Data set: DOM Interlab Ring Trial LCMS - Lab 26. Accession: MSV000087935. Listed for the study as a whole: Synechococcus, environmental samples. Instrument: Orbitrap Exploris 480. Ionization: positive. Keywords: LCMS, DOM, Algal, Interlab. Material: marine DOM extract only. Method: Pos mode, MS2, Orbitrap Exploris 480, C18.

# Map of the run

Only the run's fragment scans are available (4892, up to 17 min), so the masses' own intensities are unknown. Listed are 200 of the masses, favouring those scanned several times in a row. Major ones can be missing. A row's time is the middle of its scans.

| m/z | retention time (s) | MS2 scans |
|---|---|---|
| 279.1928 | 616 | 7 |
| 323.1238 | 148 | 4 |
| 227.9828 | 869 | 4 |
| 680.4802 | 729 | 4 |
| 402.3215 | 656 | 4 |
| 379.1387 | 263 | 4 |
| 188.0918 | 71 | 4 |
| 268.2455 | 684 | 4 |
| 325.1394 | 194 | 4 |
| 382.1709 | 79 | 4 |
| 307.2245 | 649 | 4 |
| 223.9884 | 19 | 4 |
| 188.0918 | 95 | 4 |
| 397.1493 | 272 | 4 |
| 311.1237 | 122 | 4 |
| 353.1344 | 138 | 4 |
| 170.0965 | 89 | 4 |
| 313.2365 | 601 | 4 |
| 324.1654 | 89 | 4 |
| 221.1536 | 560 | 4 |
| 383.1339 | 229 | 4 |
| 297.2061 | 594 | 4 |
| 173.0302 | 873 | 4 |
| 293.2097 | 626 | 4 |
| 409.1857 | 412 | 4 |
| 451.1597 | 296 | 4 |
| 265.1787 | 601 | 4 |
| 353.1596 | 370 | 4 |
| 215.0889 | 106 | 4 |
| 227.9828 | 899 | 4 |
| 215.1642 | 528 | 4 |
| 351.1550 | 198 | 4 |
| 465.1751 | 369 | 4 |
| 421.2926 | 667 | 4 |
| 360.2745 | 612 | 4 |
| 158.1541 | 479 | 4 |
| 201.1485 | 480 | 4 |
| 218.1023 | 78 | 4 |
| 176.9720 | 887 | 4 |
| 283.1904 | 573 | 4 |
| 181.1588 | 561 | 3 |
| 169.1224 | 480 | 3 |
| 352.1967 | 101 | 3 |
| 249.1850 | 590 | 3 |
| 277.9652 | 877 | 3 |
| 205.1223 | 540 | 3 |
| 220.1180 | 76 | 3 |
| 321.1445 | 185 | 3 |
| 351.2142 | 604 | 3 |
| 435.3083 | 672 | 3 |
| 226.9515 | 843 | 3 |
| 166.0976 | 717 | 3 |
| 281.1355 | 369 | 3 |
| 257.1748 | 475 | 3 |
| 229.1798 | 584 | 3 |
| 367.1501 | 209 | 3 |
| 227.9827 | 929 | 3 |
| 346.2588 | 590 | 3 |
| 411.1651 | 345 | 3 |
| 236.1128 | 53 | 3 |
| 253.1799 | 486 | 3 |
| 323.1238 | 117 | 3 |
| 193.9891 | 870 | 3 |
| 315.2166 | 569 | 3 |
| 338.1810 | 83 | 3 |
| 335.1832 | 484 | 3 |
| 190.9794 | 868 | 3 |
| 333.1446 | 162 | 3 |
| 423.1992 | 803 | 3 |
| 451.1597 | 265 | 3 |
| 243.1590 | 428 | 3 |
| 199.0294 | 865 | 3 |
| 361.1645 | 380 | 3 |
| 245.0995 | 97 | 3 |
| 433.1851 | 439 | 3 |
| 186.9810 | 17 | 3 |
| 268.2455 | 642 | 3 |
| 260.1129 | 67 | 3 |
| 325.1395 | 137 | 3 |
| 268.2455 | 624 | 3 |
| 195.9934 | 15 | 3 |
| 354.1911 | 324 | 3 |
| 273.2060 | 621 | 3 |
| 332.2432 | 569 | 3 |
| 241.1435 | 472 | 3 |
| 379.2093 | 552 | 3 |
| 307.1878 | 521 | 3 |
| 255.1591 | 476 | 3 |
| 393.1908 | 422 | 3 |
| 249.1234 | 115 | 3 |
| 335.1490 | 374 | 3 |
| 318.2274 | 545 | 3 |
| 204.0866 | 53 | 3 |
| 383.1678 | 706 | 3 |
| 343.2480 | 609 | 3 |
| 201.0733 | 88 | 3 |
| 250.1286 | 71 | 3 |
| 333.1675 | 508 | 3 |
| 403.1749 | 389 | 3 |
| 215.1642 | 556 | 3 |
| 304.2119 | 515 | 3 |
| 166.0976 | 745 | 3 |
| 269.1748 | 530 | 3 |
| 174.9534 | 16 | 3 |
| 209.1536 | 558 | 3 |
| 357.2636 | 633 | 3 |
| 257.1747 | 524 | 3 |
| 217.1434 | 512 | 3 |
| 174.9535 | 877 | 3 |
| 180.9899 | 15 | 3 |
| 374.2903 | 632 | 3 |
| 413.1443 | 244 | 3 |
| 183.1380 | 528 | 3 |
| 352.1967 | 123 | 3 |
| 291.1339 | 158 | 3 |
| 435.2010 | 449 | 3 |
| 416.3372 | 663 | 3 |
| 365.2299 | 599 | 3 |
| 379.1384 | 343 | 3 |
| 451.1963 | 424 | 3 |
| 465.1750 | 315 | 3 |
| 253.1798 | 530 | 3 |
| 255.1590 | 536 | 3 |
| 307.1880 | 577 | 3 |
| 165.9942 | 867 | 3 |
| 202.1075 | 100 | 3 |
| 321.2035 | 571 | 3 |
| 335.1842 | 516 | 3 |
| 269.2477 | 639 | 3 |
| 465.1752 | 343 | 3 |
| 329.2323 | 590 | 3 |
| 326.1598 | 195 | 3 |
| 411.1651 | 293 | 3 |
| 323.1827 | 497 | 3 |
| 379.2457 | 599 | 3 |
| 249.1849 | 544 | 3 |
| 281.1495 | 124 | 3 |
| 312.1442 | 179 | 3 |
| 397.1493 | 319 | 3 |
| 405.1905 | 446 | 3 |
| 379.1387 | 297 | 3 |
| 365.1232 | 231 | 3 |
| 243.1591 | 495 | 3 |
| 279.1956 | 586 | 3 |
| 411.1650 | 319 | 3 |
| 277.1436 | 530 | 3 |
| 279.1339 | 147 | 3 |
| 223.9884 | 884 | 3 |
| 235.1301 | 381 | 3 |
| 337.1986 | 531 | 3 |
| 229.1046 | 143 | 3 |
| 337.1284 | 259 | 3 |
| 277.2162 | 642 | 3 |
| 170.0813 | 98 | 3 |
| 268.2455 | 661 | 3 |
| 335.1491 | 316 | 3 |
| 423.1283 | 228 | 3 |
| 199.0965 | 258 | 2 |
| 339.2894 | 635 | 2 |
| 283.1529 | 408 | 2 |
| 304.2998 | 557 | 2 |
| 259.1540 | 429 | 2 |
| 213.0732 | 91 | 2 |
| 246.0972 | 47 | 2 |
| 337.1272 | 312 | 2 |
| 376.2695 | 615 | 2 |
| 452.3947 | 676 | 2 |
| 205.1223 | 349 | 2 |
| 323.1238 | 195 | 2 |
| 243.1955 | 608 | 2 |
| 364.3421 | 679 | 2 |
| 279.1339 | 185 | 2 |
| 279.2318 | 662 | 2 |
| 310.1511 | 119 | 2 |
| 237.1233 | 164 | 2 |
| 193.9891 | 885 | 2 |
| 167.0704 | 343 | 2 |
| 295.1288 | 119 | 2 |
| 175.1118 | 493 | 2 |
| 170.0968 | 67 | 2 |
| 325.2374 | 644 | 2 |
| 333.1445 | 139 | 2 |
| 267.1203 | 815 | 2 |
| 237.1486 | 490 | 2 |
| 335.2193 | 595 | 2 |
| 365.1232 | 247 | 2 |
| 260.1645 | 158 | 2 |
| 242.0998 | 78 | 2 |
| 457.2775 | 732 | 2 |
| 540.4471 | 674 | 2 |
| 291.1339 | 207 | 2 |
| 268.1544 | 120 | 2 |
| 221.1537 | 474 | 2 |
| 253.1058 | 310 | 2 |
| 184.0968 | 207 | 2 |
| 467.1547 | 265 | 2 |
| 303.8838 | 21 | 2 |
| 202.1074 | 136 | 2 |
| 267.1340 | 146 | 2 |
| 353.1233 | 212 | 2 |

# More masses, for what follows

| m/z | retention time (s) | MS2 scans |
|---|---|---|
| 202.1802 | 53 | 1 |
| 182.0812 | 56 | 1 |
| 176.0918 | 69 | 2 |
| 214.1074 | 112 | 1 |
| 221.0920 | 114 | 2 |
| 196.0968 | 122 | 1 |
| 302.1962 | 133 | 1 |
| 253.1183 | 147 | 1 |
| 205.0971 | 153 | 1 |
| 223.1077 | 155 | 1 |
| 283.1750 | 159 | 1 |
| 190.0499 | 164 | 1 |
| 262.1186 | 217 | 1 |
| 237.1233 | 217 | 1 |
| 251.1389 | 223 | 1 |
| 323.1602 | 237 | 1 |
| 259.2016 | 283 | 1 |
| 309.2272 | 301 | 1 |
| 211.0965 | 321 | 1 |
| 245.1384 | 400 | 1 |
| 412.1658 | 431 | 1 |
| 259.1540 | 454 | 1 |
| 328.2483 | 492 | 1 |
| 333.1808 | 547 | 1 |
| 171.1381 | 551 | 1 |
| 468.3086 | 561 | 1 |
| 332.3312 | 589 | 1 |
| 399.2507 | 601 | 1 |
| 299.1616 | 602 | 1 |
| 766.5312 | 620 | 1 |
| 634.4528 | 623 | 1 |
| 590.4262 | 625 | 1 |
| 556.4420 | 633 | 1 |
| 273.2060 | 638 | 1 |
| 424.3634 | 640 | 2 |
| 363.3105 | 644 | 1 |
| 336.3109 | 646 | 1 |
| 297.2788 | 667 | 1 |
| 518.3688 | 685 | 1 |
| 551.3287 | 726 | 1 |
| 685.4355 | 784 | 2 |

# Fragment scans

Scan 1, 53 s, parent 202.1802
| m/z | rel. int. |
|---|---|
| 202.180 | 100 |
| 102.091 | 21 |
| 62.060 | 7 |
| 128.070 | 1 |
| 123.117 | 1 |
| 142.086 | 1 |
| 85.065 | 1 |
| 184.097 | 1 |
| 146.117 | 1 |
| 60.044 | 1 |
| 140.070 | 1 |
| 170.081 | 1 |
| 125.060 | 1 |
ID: [M+H]+ of C11H23NO2, probably 4-Hydroxy-1-(2-hydroxyethyl)-2,2,6,6-tetramethylpiperidine, CC1(C)CC(O)CC(C)(C)N1CCO. Likely class: Piperidines.
Fragment ions:
62.060 C2H8NO+
85.065 C5H9O+
102.091 C5H12NO+
123.117 C9H15+
146.117 C7H16NO2+ (C4H8 lost)
202.180 C11H24NO2+ (precursor)
Chance of each structure for C11H23NO2 [M+H]+:
4-Hydroxy-1-(2-hydroxyethyl)-2,2,6,6-tetramethylpiperidine, CC1(C)CC(O)CC(C)(C)N1CCO, p=76%
1-(2-hydroxyethyl)-2,2,5,6-tetramethylpiperidin-4-ol, CC1C(O)CC(C)(C)N(CCO)C1C, p=4%
1-(2-hydroxyethyl)-2,2,5,5-tetramethylpiperidin-4-ol, CC1(C)CN(CCO)C(C)(C)CC1O, p=4%
other, p=16%

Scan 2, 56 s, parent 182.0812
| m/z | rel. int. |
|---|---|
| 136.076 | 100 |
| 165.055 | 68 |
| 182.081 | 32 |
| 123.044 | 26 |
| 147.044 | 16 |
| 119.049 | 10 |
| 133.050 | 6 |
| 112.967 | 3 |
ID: [M+H]+ of Tyrosine (C9H11NO3); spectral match. NC(Cc1ccc(O)cc1)C(=O)O A positional isomer or stereoisomer could give the same spectrum. Belongs to Organic acids and derivatives > Carboxylic acids and derivatives.
Fragment ions:
119.049 C8H7O+ (CH5NO2 lost)
123.044 C7H7O2+ (C2H5NO lost)
136.076 C8H10NO+ (CH2O2 lost)
147.044 C9H7O2+ (H2O + NH3 lost)
165.055 C9H9O3+ (NH3 lost)
182.081 C9H12NO3+ (precursor)

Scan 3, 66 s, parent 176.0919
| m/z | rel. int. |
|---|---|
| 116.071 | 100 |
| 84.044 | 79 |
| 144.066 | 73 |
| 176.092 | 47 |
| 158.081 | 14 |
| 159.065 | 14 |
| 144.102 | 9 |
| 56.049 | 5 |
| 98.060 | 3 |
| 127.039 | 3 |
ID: [M+H]+ of C7H13NO4; best candidate, uncertain: dimethyl 2-aminopentanedioate, COC(=O)CCC(N)C(=O)OC. Likely class: Carboxylic acids and derivatives.
Fragment ions:
56.049 C3H6N+
84.044 C4H6NO+ (C3H8O3 lost)
116.071 C5H10NO2+ (C2H4O2 lost)
144.066 C6H10NO3+ (CH4O lost)
158.081 C7H12NO3+ (H2O lost)
159.065 C7H11O4+ (NH3 lost)
176.092 C7H14NO4+ (precursor)
Chance of each structure for C7H13NO4 [M+H]+:
dimethyl 2-aminopentanedioate, COC(=O)CCC(N)C(=O)OC, p=70%
other, p=30%

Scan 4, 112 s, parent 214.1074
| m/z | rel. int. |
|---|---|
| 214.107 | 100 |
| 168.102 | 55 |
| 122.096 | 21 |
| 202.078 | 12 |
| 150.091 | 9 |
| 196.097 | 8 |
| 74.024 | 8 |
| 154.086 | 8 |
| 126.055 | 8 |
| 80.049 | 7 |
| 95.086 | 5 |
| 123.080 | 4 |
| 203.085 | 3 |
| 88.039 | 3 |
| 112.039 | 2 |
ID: [M+H]+, C10H15NO4, C=C(C)C1CNC(C(=O)O)C1CC(=O)O, kainic acid [level 2]. Compound class: Organic acids and derivatives / Carboxylic acids and derivatives.
Fragment ions:
74.024 C2H4NO2+
80.049 C5H6N+
88.039 C3H6NO2+
95.086 C7H11+
112.039 C5H6NO2+
122.096 C8H12N+ (C2H4O4 lost)
123.080 C8H11O+ (C2H5NO3 lost)
126.055 C6H8NO2+ (C4H8O2 lost)
150.091 C9H12NO+ (CH2O2 + H2O lost)
154.086 C8H12NO2+ (*C1C(C(=C)C)CNC1C(=O)O)
168.102 C9H14NO2+ (CH2O2 lost)
196.097 C10H14NO3+ (H2O lost)
214.107 C10H16NO4+ (precursor)

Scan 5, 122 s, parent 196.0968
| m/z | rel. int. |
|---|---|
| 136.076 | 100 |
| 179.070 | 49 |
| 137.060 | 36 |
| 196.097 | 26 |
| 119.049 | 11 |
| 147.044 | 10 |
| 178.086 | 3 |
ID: Tyrosine methyl ester, C10H13NO3, [M+H]+, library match (level 2). SMILES COC(=O)C(N)Cc1ccc(O)cc1. Compound class: Carboxylic acids and derivatives.
Fragment ions:
119.049 C8H7O+ (C2H7NO2 lost)
136.076 C8H10NO+ tyrosine immonium
137.060 C8H9O2+ (C2H5NO lost)
147.044 C9H7O2+
179.070 C10H11O3+ (NH3 lost)
196.097 C10H14NO3+ (precursor)

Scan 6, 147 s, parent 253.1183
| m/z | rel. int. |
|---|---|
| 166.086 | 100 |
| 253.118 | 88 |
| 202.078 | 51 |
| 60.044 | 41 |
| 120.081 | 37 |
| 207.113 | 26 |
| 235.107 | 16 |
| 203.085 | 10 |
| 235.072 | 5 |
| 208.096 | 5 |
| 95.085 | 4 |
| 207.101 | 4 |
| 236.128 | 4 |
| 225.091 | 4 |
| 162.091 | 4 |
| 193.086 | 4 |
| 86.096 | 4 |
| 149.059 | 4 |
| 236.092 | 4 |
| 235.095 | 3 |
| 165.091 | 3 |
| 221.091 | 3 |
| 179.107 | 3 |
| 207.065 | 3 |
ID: [M+H]+ of C12H16N2O4; a weak lead is Ser-phe, NC(CO)C(=O)NC(Cc1ccccc1)C(=O)O or something close to it. Likely class: Carboxylic acids and derivatives.
Fragment ions:
60.044 C2H6NO+
95.085 C7H11+
120.081 C8H10N+
166.086 C9H12NO2+ (C3H5NO2 lost)
207.113 C11H15N2O2+ (CH2O2 lost)
208.096 C11H14NO3+ (CH3NO lost)
235.107 C12H15N2O3+ (H2O lost)
253.118 C12H17N2O4+ (precursor)

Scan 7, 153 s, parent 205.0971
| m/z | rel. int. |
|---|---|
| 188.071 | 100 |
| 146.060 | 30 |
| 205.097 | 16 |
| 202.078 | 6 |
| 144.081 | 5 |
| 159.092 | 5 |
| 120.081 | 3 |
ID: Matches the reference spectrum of Tryptophan. Formula C11H12N2O2, ion [M+H]+, structure NC(Cc1c[nH]c2ccccc12)C(=O)O. Could also be O=C(O)CNCc1c[nH]c2ccccc12. Belongs to Indoles and derivatives.
Fragment ions:
144.081 C10H10N+ (CH3NO2 lost)
146.060 C9H8NO+ (C2H5NO lost)
159.092 C10H11N2+ (CH2O2 lost)
188.071 C11H10NO2+ (NH3 lost)
205.097 C11H13N2O2+ (precursor)

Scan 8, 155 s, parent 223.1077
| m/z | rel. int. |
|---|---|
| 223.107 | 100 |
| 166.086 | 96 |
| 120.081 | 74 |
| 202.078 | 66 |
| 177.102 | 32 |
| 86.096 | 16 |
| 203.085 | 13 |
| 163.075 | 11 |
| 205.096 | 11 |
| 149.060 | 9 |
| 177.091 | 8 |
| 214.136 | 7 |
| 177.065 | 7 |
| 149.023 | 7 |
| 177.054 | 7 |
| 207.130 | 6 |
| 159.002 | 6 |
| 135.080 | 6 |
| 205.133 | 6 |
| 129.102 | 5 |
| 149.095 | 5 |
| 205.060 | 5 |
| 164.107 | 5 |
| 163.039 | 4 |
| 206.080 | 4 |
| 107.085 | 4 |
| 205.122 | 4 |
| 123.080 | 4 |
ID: [M+H]+ of C11H14N2O3; probably Glycyl-phenylalanine, NCC(=O)NC(Cc1ccccc1)C(=O)O or a near isomer. Likely class: Carboxylic acids and derivatives.
Fragment ions:
86.096 C5H12N+
107.085 C8H11+
120.081 C8H10N+
135.080 C9H11O+ (C2H4N2O2 lost)
149.023 C8H5O3+ (C3H10N2 lost)
149.060 C9H9O2+ (C2H6N2O lost)
149.095 C10H13O+ (CH2N2O2 lost)
163.039 C9H7O3+ (C2H8N2 lost)
163.075 C10H11O2+ (CH4N2O lost)
164.107 C10H14NO+ (CHNO2 lost)
166.086 C9H12NO2+ (C2H3NO lost)
177.054 C10H9O3+ (CH6N2 lost)
177.065 C9H9N2O2+ (C2H6O lost)
177.102 C10H13N2O+ (CH2O2 lost)
206.080 C11H12NO3+ (NH3 lost)
223.107 C11H15N2O3+ (precursor)

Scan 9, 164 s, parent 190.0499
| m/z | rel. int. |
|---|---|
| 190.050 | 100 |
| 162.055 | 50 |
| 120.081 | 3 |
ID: [M+H]+ of C10H7NO3; best candidate, uncertain: Kynurenic acid, O=C(O)c1cc(=O)c2ccccc2[nH]1.
Fragment ions:
162.055 C9H8NO2+ (CO lost)
190.050 C10H8NO3+ (precursor)
Chance of each structure for C10H7NO3 [M+H]+:
Kynurenic acid, O=C(O)c1cc(=O)c2ccccc2[nH]1, p=61%
8-hydroxy-2-quinolinecarboxylic acid, O=C(O)c1ccc2cccc(O)c2n1, p=5%
other, p=34%

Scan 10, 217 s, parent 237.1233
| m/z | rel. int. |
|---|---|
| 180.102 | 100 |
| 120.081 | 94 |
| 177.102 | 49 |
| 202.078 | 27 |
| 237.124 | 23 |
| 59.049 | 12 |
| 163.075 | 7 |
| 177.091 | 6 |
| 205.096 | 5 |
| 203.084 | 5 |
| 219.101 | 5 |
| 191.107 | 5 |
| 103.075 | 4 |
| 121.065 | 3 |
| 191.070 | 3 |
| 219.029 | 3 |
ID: [M+H]+ of C12H16N2O3; probably methyl (2S)-2-[(2-aminoacetyl)amino]-3-phenylpropanoate, COC(=O)C(Cc1ccccc1)NC(=O)CN or a near isomer. Likely class: Carboxylic acids and derivatives.
Fragment ions:
59.049 C3H7O+
103.075 C5H11O2+
120.081 C8H10N+
163.075 C10H11O2+ (C2H6N2O lost)
177.091 C11H13O2+ (CH4N2O lost)
177.102 C10H13N2O+ (C2H4O2 lost)
180.102 C10H14NO2+ (C2H3NO lost)
237.124 C12H17N2O3+ (precursor)

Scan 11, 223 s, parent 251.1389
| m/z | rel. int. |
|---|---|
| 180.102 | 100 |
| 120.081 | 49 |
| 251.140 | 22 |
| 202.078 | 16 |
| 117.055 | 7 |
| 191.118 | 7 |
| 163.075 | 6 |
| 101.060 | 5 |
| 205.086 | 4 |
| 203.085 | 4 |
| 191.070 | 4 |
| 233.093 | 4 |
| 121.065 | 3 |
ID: [M+H]+ of C13H18N2O3; a weak lead is COC(=O)C(Cc1ccccc1)NC(=O)C(C)N or something close to it. Likely class: Carboxylic acids and derivatives.
Fragment ions:
101.060 C5H9O2+
117.055 C5H9O3+
120.081 C8H10N+
163.075 C10H11O2+ (C3H8N2O lost)
180.102 C10H14NO2+ (C3H5NO lost)
191.118 C11H15N2O+ (C2H4O2 lost)
205.086 C12H13O3+ (CH6N2 lost)
251.140 C13H19N2O3+ (precursor)

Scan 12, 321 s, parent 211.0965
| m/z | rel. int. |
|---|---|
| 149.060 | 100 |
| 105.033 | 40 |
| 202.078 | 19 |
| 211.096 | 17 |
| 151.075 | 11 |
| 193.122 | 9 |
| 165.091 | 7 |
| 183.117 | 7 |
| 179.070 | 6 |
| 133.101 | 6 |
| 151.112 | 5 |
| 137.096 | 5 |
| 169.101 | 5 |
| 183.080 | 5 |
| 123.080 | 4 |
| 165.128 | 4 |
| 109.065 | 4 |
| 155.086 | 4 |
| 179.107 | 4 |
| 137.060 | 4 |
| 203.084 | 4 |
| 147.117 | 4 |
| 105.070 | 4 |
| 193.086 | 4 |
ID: [M+H]+ of C11H14O4; best candidate, uncertain: 2-(2-Hydroxyethoxy)ethyl benzoate, O=C(OCCOCCO)c1ccccc1. Likely class: Benzene and substituted derivatives.
Fragment ions:
105.033 C7H5O+
109.065 C7H9O+
123.080 C8H11O+ (C3H4O3 lost)
133.101 C10H13+ (CH2O4 lost)
137.096 C9H13O+ (C2H2O3 lost)
149.060 C9H9O2+ (C2H6O2 lost)
151.075 C9H11O2+ (C2H4O2 lost)
165.091 C10H13O2+ (CH2O2 lost)
179.070 C10H11O3+ (CH4O lost)
211.096 C11H15O4+ (precursor)
Chance of each structure for C11H14O4 [M+H]+:
2-(2-Hydroxyethoxy)ethyl benzoate, O=C(OCCOCCO)c1ccccc1, p=53%
other, p=47%

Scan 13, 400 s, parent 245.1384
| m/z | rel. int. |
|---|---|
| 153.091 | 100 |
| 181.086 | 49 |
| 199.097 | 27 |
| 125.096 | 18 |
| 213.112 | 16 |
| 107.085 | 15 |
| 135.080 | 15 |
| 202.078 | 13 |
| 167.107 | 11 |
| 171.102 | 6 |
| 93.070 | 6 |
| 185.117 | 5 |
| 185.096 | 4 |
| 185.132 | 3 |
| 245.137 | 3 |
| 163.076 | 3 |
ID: [M+H]+ of C12H20O5; a weak lead is dimethyl 4-oxodecanedioate, COC(=O)CCCCCC(=O)CCC(=O)OC or something close to it.
Fragment ions:
93.070 C7H9+
107.085 C8H11+
125.096 C8H13O+
135.080 C9H11O+
153.091 C9H13O2+ (C3H8O3 lost)
167.107 C10H15O2+ (C2H6O3 lost)
171.102 C9H15O3+ (C3H6O2 lost)
181.086 C10H13O3+
185.117 C10H17O3+ (C2H4O2 lost)
199.097 C10H15O4+ (C2H6O lost)
213.112 C11H17O4+ (CH4O lost)
245.137 C12H21O5+ (precursor)
Chance of each structure for C12H20O5 [M+H]+:
dimethyl 4-oxodecanedioate, COC(=O)CCCCCC(=O)CCC(=O)OC, p=38%
dimethyl 5-oxodecanedioate, COC(=O)CCCCC(=O)CCCC(=O)OC, p=4%
dimethyl 2-(3-oxobutyl)hexanedioate, COC(=O)CCCC(CCC(C)=O)C(=O)OC, p=3%
other, p=55%

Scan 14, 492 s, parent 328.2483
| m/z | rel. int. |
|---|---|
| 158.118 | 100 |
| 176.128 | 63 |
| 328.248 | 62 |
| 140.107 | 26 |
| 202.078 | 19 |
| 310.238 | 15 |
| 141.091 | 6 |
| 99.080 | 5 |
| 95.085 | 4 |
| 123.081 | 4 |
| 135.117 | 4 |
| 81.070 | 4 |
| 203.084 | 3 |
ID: [M+H]+ of C18H33NO4; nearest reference CC(C)CC1NC(=O)CCCCCCCC(C)OC(=O)CC1O, or a close isomer.
Fragment ions:
123.081 C8H11O+
135.117 C10H15+
140.107 C8H14NO+
158.118 C8H16NO2+
176.128 C8H18NO3+
310.238 C18H32NO3+ (H2O lost)
328.248 C18H34NO4+ (precursor)

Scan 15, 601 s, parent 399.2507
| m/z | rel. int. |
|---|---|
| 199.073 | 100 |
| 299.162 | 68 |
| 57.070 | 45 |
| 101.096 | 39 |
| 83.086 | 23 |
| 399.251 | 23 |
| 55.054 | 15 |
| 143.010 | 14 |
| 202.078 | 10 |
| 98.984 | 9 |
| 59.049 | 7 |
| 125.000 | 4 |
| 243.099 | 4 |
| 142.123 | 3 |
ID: Best structure, with high confidence: Tri(butoxyethyl)phosphate, CCCCOCCOP(=O)(OCCOCCCC)OCCOCCCC (C18H39O7P, [M+H]+). Likely class: Organic phosphoric acids and derivatives.
Fragment ions:
55.054 C4H7+
57.070 C4H9+ (*CCCC)
59.049 C3H7O+
83.086 C6H11+
98.984 H4O4P+
101.096 C6H13O+ (*CCOCCCC)
125.000 C2H6O4P+
143.010 C2H8O5P+
199.073 C6H16O5P+
243.099 C8H20O6P+
299.162 C12H28O6P+ (*OP(=O)(OCCOCCCC)OCCOCCCC)
399.251 C18H40O7P+ (precursor)
Chance of each structure for C18H39O7P [M+H]+:
Tri(butoxyethyl)phosphate, CCCCOCCOP(=O)(OCCOCCCC)OCCOCCCC, p=97%
other, p=3%

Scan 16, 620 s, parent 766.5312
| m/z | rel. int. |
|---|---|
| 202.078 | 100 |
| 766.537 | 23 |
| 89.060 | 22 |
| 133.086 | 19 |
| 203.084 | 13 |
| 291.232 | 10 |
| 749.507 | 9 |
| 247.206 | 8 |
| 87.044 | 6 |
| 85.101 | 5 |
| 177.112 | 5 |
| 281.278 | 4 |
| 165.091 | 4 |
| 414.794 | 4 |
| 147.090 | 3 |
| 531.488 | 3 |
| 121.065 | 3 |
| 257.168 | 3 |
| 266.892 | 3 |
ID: [M+NH4]+ of C39H72O13, probably CCCCCCCCCc1ccc(OCCOCCOCCOCCOCCOCCOCCOCCOCCOCCOCCOCCO)cc1.
Fragment ions:
85.101 C6H13+ (*CCCCCC)
87.044 C4H7O2+
89.060 C4H9O2+ (*CCOCCO)
133.086 C6H13O3+ (*CCOCCOCCO)
177.112 C8H17O4+ (*CCOCCOCCOCCO)
247.206 C17H27O+ (*CCOc1ccc(CCCCCCCCC)cc1)
291.232 C19H31O2+ (*CCOCCOc1ccc(CCCCCCCCC)cc1)
749.507 C39H73O13+ (NH3 lost)
766.537 C39H76NO13+ (precursor)
Chance of each structure for C39H72O13 [M+NH4]+:
CCCCCCCCCc1ccc(OCCOCCOCCOCCOCCOCCOCCOCCOCCOCCOCCOCCO)cc1, p=72%
other, p=28%

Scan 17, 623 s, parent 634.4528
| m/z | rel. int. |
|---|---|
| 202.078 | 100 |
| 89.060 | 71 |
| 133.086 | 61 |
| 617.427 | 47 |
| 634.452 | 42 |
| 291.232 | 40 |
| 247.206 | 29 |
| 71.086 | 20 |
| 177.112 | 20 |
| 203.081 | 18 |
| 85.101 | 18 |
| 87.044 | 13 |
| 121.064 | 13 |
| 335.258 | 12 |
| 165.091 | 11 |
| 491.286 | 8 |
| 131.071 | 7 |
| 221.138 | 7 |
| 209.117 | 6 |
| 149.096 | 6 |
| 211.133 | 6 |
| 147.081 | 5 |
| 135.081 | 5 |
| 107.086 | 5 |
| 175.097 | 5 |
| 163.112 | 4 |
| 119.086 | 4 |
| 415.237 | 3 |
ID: [M+NH4]+ of C33H60O10, probably Nonoxynol-9, CCCCCCCCCc1ccc(OCCOCCOCCOCCOCCOCCOCCOCCOCCO)cc1.
Fragment ions:
71.086 C5H11+ (*CCCCC)
85.101 C6H13+ (*CCCCCC)
87.044 C4H7O2+
89.060 C4H9O2+ (*CCOCCO)
107.086 C8H11+
121.064 C8H9O+
131.071 C6H11O3+
133.086 C6H13O3+ (*CCOCCOCCO)
135.081 C9H11O+
147.081 C10H11O+
149.096 C10H13O+
163.112 C11H15O+
165.091 C10H13O2+
175.097 C8H15O4+
177.112 C8H17O4+ (*CCOCCOCCOCCO)
209.117 C12H17O3+
211.133 C12H19O3+
221.138 C10H21O5+ (*CCOCCOCCOCCOCCO)
247.206 C17H27O+ (*CCOc1ccc(CCCCCCCCC)cc1)
291.232 C19H31O2+ (*CCOCCOc1ccc(CCCCCCCCC)cc1)
335.258 C21H35O3+ (*CCOCCOCCOc1ccc(CCCCCCCCC)cc1)
491.286 C24H43O10+ (*c1ccc(OCCOCCOCCOCCOCCOCCOCCOCCOCCO)cc1)
617.427 C33H61O10+ (NH3 lost)
634.452 C33H64NO10+ (precursor)
Chance of each structure for C33H60O10 [M+NH4]+:
Nonoxynol-9, CCCCCCCCCc1ccc(OCCOCCOCCOCCOCCOCCOCCOCCOCCO)cc1, p=78%
CCCCCCC(C)(C)c1ccc(OCCOCCOCCOCCOCCOCCOCCOCCOCCO)cc1, p=7%
CCCCCCCCCc1ccccc1OCCOCCOCCOCCOCCOCCOCCOCCOCCO, p=4%
CCC(C)CCC(CC)c1ccc(OCCOCCOCCOCCOCCOCCOCCOCCOCCO)cc1, p=4%
other, p=7%

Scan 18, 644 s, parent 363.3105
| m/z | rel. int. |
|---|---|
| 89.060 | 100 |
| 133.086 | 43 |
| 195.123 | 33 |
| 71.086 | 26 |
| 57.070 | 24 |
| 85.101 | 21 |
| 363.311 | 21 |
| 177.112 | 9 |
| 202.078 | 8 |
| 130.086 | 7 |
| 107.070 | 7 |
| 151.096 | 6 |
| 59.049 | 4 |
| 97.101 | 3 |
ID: Putatively 3,6,9,12-Tetraoxatetracosan-1-ol (C20H42O5, [M+H]+): C(O)COCCOCCOCCOCCCCCCCCCCCC The spectrum does not place double bonds or branches.
Fragment ions:
57.070 C4H9+
71.086 C5H11+
85.101 C6H13+
97.101 C7H13+
107.070 C4H11O3+
151.096 C6H15O4+
195.123 C8H19O5+
363.311 C20H43O5+ (precursor)

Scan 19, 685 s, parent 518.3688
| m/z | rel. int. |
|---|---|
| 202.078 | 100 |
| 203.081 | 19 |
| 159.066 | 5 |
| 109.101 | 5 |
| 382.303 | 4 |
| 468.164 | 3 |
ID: [M+NH4]+ of C27H48O8; a weak lead is 2,3-diacetyloxypropyl 9-acetyloxyoctadecanoate, CCCCCCCCCC(CCCCCCCC(=O)OCC(COC(C)=O)OC(C)=O)OC(C)=O or something close to it. Another ion of the same compound would help confirm this.
Fragment ions:
109.101 C8H13+
159.066 C7H11O4+

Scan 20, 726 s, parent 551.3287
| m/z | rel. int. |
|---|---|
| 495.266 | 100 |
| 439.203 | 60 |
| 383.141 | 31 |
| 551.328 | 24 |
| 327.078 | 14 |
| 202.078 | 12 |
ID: [M+H]+ of C34H47O4P; best candidate, uncertain: bis(2,4-ditert-butylphenyl) phenyl phosphate, CC(C)(C)c1ccc(OP(=O)(Oc2ccccc2)Oc2ccc(C(C)(C)C)cc2C(C)(C)C)c(C(C)(C)C)c1. Likely class: Organic phosphoric acids and derivatives.
Fragment ions:
327.078 C18H16O4P+
383.141 C22H24O4P+
439.203 C26H32O4P+
495.266 C30H40O4P+ (C4H8 lost)
551.328 C34H48O4P+ (precursor)
Chance of each structure for C34H47O4P [M+H]+:
bis(2,4-ditert-butylphenyl) phenyl phosphate, CC(C)(C)c1ccc(OP(=O)(Oc2ccccc2)Oc2ccc(C(C)(C)C)cc2C(C)(C)C)c(C(C)(C)C)c1, p=55%
other, p=45%

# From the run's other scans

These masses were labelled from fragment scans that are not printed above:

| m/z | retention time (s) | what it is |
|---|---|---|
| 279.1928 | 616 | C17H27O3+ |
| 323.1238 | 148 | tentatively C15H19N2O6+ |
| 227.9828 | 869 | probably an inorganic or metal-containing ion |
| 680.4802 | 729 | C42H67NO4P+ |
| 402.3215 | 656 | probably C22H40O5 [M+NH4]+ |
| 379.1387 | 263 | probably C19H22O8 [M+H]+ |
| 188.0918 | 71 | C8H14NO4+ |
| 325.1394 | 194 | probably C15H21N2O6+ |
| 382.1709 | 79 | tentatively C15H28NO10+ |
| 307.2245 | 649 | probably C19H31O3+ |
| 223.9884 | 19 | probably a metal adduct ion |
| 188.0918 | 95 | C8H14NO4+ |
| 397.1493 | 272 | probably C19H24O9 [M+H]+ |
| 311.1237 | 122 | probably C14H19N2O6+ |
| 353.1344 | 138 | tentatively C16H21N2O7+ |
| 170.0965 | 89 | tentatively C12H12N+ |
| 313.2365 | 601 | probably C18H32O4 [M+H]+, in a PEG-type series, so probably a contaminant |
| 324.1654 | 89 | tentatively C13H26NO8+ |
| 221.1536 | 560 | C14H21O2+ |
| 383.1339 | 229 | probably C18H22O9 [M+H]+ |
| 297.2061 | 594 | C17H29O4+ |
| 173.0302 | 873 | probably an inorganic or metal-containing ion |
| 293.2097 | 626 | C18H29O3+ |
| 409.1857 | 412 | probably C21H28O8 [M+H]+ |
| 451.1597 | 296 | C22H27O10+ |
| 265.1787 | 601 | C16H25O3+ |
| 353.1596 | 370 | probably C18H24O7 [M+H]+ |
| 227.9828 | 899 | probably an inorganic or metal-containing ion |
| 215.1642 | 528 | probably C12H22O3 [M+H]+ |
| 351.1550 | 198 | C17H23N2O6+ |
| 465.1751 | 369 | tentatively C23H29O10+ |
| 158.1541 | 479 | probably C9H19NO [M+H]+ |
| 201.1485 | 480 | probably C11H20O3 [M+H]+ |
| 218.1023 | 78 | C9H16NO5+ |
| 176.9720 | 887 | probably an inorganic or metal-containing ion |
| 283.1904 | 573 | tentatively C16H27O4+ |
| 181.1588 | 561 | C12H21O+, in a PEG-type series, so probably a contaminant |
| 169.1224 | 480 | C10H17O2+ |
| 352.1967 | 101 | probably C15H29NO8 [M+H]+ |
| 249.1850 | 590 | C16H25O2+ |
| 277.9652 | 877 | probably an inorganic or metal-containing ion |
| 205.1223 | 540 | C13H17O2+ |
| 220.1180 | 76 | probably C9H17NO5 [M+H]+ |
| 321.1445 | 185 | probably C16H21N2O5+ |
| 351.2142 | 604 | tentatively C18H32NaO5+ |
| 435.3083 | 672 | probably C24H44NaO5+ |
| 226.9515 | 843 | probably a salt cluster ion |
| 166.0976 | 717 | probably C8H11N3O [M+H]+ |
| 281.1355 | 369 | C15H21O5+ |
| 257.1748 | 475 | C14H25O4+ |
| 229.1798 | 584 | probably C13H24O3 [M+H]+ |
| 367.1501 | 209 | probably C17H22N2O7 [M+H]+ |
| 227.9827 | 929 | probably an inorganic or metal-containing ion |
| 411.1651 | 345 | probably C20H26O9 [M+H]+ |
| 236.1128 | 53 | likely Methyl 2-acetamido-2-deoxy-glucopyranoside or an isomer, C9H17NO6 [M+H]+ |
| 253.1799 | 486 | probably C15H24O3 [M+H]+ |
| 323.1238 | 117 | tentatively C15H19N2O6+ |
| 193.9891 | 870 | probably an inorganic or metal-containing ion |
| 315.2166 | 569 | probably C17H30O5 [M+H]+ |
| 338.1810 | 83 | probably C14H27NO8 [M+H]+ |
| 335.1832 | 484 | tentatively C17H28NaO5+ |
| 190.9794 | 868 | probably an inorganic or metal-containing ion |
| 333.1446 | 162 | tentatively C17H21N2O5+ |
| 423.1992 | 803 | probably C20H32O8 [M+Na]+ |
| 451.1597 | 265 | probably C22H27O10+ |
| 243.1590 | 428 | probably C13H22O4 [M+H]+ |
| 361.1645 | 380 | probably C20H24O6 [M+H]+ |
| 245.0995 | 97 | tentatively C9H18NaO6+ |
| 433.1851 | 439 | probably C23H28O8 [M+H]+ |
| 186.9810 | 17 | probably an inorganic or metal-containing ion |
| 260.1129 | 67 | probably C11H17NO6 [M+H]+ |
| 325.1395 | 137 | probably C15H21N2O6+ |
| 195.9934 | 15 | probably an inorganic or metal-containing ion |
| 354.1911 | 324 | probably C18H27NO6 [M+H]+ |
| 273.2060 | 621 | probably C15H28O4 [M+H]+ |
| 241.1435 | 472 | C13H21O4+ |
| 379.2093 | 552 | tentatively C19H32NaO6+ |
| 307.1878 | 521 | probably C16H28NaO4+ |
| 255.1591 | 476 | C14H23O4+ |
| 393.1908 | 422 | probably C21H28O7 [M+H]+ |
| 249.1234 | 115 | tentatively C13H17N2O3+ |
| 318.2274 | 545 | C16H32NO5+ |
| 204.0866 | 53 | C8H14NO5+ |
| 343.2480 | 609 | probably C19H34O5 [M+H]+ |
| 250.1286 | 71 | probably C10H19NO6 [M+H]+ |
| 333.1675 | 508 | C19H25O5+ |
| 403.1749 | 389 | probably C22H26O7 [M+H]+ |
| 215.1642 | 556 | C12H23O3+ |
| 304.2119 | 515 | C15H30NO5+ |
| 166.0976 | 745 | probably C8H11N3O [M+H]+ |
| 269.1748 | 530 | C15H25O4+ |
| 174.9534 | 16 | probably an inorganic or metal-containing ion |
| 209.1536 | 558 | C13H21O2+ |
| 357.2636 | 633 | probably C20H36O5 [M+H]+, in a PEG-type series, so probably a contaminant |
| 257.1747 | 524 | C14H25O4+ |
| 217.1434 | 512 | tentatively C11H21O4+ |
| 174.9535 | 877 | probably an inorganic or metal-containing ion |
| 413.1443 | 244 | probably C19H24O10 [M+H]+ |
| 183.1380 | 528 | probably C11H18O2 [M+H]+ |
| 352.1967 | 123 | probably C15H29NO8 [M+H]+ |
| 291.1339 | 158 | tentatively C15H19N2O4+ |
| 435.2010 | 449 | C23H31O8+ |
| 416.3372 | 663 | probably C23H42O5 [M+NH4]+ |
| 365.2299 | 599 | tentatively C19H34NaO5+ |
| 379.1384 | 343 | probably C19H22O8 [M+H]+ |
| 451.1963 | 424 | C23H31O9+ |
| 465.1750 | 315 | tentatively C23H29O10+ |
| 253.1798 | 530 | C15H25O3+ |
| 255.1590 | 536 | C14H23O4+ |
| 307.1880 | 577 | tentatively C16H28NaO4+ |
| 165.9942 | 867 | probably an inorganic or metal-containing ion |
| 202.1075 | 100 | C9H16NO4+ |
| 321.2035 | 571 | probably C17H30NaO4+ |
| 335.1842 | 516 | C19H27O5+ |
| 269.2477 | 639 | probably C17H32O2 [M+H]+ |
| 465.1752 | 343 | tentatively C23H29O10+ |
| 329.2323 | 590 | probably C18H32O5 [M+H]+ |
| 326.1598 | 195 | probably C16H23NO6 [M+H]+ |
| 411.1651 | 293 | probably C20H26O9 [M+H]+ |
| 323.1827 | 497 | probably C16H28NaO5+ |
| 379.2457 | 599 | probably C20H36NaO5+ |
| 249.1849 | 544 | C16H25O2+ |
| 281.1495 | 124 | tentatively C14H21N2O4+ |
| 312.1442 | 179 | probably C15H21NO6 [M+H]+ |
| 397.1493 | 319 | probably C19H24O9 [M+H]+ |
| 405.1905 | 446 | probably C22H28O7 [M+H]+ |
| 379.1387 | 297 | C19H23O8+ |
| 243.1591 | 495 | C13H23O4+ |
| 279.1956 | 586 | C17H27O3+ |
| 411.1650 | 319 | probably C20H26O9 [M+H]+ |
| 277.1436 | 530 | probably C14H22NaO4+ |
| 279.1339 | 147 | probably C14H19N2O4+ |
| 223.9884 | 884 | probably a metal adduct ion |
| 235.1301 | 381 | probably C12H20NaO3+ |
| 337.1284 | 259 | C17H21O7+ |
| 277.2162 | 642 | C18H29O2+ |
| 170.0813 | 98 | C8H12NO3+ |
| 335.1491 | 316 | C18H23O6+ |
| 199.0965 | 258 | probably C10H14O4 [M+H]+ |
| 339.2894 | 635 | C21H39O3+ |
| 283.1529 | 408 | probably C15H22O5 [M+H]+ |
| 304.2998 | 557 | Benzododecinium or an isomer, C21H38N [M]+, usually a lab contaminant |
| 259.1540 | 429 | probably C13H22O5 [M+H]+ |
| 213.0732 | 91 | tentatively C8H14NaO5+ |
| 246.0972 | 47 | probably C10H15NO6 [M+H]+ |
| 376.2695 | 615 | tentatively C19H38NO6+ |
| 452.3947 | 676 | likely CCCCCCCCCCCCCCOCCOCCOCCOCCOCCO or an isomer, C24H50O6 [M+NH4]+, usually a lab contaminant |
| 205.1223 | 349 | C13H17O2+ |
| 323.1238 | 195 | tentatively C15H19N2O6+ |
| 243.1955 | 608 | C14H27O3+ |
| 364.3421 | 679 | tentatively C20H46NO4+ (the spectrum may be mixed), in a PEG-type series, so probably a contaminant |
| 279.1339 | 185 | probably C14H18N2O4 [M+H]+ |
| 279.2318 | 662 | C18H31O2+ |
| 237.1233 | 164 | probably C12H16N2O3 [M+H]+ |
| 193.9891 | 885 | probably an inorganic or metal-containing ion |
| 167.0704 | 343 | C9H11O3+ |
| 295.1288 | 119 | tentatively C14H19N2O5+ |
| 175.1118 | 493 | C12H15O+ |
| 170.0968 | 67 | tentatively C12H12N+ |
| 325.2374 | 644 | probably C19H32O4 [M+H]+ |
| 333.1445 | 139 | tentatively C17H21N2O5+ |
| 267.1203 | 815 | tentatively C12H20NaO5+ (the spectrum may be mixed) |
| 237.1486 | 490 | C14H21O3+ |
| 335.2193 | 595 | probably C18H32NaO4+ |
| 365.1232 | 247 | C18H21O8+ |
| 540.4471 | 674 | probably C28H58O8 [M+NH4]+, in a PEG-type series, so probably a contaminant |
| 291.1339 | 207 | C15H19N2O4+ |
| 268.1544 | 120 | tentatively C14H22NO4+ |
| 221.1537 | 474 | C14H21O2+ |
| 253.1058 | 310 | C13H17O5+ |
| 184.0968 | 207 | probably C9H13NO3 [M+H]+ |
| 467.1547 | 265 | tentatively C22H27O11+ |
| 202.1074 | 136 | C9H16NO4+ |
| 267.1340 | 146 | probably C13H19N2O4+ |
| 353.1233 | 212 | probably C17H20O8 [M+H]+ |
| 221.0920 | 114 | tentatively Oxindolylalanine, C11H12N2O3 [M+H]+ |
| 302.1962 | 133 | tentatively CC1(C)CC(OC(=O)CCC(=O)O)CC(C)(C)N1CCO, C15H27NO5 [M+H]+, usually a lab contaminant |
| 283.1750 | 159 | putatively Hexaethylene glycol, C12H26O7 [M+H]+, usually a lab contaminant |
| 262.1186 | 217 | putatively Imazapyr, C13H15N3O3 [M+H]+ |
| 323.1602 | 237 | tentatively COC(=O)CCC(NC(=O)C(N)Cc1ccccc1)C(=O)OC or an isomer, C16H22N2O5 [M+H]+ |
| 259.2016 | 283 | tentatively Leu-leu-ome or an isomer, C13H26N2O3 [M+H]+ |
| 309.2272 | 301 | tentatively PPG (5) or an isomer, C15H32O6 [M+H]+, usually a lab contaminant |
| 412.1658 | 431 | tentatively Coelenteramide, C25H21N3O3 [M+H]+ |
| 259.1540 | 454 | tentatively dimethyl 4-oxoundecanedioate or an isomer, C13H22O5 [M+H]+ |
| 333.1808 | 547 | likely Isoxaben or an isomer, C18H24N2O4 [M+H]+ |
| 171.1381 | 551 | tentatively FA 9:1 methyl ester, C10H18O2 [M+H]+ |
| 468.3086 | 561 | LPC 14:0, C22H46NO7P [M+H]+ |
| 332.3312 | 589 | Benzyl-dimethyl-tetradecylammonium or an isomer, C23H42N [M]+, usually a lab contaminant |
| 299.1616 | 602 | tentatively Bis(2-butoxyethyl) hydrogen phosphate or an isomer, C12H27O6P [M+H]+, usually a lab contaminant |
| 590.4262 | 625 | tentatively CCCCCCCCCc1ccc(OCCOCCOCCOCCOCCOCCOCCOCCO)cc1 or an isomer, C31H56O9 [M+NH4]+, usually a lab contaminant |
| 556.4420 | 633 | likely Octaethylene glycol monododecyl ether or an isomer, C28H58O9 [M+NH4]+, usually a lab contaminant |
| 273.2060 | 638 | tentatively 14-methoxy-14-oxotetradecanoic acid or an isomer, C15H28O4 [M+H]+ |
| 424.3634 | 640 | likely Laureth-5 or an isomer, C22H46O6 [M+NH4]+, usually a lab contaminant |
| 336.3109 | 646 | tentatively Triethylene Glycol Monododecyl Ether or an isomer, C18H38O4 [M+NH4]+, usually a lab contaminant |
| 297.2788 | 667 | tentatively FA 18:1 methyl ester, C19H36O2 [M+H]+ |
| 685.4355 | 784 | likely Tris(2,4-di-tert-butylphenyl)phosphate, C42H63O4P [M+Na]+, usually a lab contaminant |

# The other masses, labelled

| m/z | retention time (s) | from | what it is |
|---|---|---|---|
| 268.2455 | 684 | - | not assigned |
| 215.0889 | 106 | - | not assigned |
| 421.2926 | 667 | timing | probably [M+Na]+ of the molecule that gives 416.3372 (C23H42O5) |
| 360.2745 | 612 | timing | probably [M+NH4]+ of the molecule that gives 343.2480 (C19H34O5) |
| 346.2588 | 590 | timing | probably [M+NH4]+ of the molecule that gives 329.2323 (C18H32O5) |
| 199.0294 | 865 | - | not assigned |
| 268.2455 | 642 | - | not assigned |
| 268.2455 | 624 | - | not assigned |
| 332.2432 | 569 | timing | probably [M+NH4]+ of the molecule that gives 315.2166 (C17H30O5) |
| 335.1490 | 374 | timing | probably [M+H-H2O]+ of the molecule that gives 353.1596 (C18H24O7) |
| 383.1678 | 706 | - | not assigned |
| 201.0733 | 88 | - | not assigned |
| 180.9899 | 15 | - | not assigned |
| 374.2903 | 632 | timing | probably [M+NH4]+ of the molecule that gives 357.2636 (C20H36O5), in a PEG-type series, so probably a contaminant |
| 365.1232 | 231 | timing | probably [M+H-H2O]+ of the molecule that gives 383.1339 (C18H22O9) |
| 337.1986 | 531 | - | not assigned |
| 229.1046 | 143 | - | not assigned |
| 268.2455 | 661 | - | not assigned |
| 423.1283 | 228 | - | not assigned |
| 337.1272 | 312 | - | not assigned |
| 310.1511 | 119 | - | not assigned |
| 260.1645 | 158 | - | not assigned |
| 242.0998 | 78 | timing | probably [M+Na]+ of the molecule that gives 220.1180 (C9H17NO5) |
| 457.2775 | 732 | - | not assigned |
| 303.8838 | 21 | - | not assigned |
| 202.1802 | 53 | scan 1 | likely 4-Hydroxy-1-(2-hydroxyethyl)-2,2,6,6-tetramethylpiperidine, C11H23NO2 [M+H]+, usually a lab contaminant |
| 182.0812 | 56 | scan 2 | putatively Tyrosine, C9H11NO3 [M+H]+ |
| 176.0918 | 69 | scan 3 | tentatively dimethyl 2-aminopentanedioate, C7H13NO4 [M+H]+ |
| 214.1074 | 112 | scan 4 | putatively kainic acid, C10H15NO4 [M+H]+ |
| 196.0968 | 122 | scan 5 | putatively Tyrosine methyl ester, C10H13NO3 [M+H]+ |
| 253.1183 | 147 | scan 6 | tentatively Ser-phe or an isomer, C12H16N2O4 [M+H]+ |
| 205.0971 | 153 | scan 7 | putatively Tryptophan or an isomer, C11H12N2O2 [M+H]+ |
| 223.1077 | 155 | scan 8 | likely Glycyl-phenylalanine or an isomer, C11H14N2O3 [M+H]+ |
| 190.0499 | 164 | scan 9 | tentatively Kynurenic acid, C10H7NO3 [M+H]+ |
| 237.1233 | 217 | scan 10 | likely methyl (2S)-2-[(2-aminoacetyl)amino]-3-phenylpropanoate or an isomer, C12H16N2O3 [M+H]+ |
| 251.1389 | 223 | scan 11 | tentatively COC(=O)C(Cc1ccccc1)NC(=O)C(C)N or an isomer, C13H18N2O3 [M+H]+ |
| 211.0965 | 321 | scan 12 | tentatively 2-(2-Hydroxyethoxy)ethyl benzoate, C11H14O4 [M+H]+, usually a lab contaminant |
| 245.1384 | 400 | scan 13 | tentatively dimethyl 4-oxodecanedioate or an isomer, C12H20O5 [M+H]+ |
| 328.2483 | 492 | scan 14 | tentatively CC(C)CC1NC(=O)CCCCCCCC(C)OC(=O)CC1O or an isomer, C18H33NO4 [M+H]+ |
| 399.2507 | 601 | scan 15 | Tri(butoxyethyl)phosphate, C18H39O7P [M+H]+, usually a lab contaminant |
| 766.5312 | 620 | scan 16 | likely CCCCCCCCCc1ccc(OCCOCCOCCOCCOCCOCCOCCOCCOCCOCCOCCOCCO)cc1, C39H72O13 [M+NH4]+, usually a lab contaminant |
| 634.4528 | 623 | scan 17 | likely Nonoxynol-9, C33H60O10 [M+NH4]+, usually a lab contaminant |
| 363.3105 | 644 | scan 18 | putatively 3,6,9,12-Tetraoxatetracosan-1-ol or an isomer, C20H42O5 [M+H]+, usually a lab contaminant |
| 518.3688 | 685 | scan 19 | tentatively 2,3-diacetyloxypropyl 9-acetyloxyoctadecanoate or an isomer, C27H48O8 [M+NH4]+ |
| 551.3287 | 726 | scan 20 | tentatively bis(2,4-ditert-butylphenyl) phenyl phosphate, C34H47O4P [M+H]+, usually a lab contaminant |

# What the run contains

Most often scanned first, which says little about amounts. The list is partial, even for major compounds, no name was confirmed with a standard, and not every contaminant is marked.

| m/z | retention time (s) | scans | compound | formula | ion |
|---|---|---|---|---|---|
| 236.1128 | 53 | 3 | likely Methyl 2-acetamido-2-deoxy-glucopyranoside or an isomer | C9H17NO6 | [M+H]+ |
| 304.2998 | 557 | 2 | Benzododecinium or an isomer, usually a lab contaminant | C21H38N | [M]+ |
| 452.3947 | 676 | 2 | likely CCCCCCCCCCCCCCOCCOCCOCCOCCOCCO or an isomer, usually a lab contaminant | C24H50O6 | [M+NH4]+ |
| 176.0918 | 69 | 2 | tentatively dimethyl 2-aminopentanedioate | C7H13NO4 | [M+H]+ |
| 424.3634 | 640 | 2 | likely Laureth-5 or an isomer, usually a lab contaminant | C22H46O6 | [M+NH4]+ |
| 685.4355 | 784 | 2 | likely Tris(2,4-di-tert-butylphenyl)phosphate, usually a lab contaminant | C42H63O4P | [M+Na]+ |
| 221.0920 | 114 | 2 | tentatively Oxindolylalanine | C11H12N2O3 | [M+H]+ |
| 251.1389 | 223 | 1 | tentatively COC(=O)C(Cc1ccccc1)NC(=O)C(C)N or an isomer | C13H18N2O3 | [M+H]+ |
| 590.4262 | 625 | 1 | tentatively CCCCCCCCCc1ccc(OCCOCCOCCOCCOCCOCCOCCOCCO)cc1 or an isomer, usually a lab contaminant | C31H56O9 | [M+NH4]+ |
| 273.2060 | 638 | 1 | tentatively 14-methoxy-14-oxotetradecanoic acid or an isomer | C15H28O4 | [M+H]+ |
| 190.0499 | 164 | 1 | tentatively Kynurenic acid | C10H7NO3 | [M+H]+ |
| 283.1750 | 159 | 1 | putatively Hexaethylene glycol, usually a lab contaminant | C12H26O7 | [M+H]+ |
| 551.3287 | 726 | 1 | tentatively bis(2,4-ditert-butylphenyl) phenyl phosphate, usually a lab contaminant | C34H47O4P | [M+H]+ |
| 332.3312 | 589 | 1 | Benzyl-dimethyl-tetradecylammonium or an isomer, usually a lab contaminant | C23H42N | [M]+ |
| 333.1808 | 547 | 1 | likely Isoxaben or an isomer | C18H24N2O4 | [M+H]+ |
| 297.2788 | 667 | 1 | tentatively FA 18:1 methyl ester | C19H36O2 | [M+H]+ |
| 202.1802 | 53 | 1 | likely 4-Hydroxy-1-(2-hydroxyethyl)-2,2,6,6-tetramethylpiperidine, usually a lab contaminant | C11H23NO2 | [M+H]+ |
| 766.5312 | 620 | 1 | likely CCCCCCCCCc1ccc(OCCOCCOCCOCCOCCOCCOCCOCCOCCOCCOCCOCCO)cc1, usually a lab contaminant | C39H72O13 | [M+NH4]+ |
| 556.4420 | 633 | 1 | likely Octaethylene glycol monododecyl ether or an isomer, usually a lab contaminant | C28H58O9 | [M+NH4]+ |
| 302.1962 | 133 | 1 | tentatively CC1(C)CC(OC(=O)CCC(=O)O)CC(C)(C)N1CCO, usually a lab contaminant | C15H27NO5 | [M+H]+ |
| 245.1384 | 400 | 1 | tentatively dimethyl 4-oxodecanedioate or an isomer | C12H20O5 | [M+H]+ |
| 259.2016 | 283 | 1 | tentatively Leu-leu-ome or an isomer | C13H26N2O3 | [M+H]+ |
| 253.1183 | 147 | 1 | tentatively Ser-phe or an isomer | C12H16N2O4 | [M+H]+ |
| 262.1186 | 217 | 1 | putatively Imazapyr | C13H15N3O3 | [M+H]+ |
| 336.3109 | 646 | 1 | tentatively Triethylene Glycol Monododecyl Ether or an isomer, usually a lab contaminant | C18H38O4 | [M+NH4]+ |
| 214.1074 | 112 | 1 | putatively kainic acid | C10H15NO4 | [M+H]+ |
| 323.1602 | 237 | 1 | tentatively COC(=O)CCC(NC(=O)C(N)Cc1ccccc1)C(=O)OC or an isomer | C16H22N2O5 | [M+H]+ |
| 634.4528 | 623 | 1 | likely Nonoxynol-9, usually a lab contaminant | C33H60O10 | [M+NH4]+ |
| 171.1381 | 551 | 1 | tentatively FA 9:1 methyl ester | C10H18O2 | [M+H]+ |
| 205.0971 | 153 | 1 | putatively Tryptophan or an isomer | C11H12N2O2 | [M+H]+ |
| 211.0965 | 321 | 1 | tentatively 2-(2-Hydroxyethoxy)ethyl benzoate, usually a lab contaminant | C11H14O4 | [M+H]+ |
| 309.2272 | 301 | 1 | tentatively PPG (5) or an isomer, usually a lab contaminant | C15H32O6 | [M+H]+ |
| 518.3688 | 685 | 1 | tentatively 2,3-diacetyloxypropyl 9-acetyloxyoctadecanoate or an isomer | C27H48O8 | [M+NH4]+ |
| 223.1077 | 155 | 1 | likely Glycyl-phenylalanine or an isomer | C11H14N2O3 | [M+H]+ |
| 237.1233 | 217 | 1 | likely methyl (2S)-2-[(2-aminoacetyl)amino]-3-phenylpropanoate or an isomer | C12H16N2O3 | [M+H]+ |
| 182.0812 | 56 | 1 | putatively Tyrosine | C9H11NO3 | [M+H]+ |
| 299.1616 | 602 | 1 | tentatively Bis(2-butoxyethyl) hydrogen phosphate or an isomer, usually a lab contaminant | C12H27O6P | [M+H]+ |
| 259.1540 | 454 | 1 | tentatively dimethyl 4-oxoundecanedioate or an isomer | C13H22O5 | [M+H]+ |
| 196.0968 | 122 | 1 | putatively Tyrosine methyl ester | C10H13NO3 | [M+H]+ |
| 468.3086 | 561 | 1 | LPC 14:0 | C22H46NO7P | [M+H]+ |
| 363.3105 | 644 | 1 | putatively 3,6,9,12-Tetraoxatetracosan-1-ol or an isomer, usually a lab contaminant | C20H42O5 | [M+H]+ |
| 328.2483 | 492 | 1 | tentatively CC(C)CC1NC(=O)CCCCCCCC(C)OC(=O)CC1O or an isomer | C18H33NO4 | [M+H]+ |
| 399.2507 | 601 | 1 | Tri(butoxyethyl)phosphate, usually a lab contaminant | C18H39O7P | [M+H]+ |
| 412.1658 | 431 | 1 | tentatively Coelenteramide | C25H21N3O3 | [M+H]+ |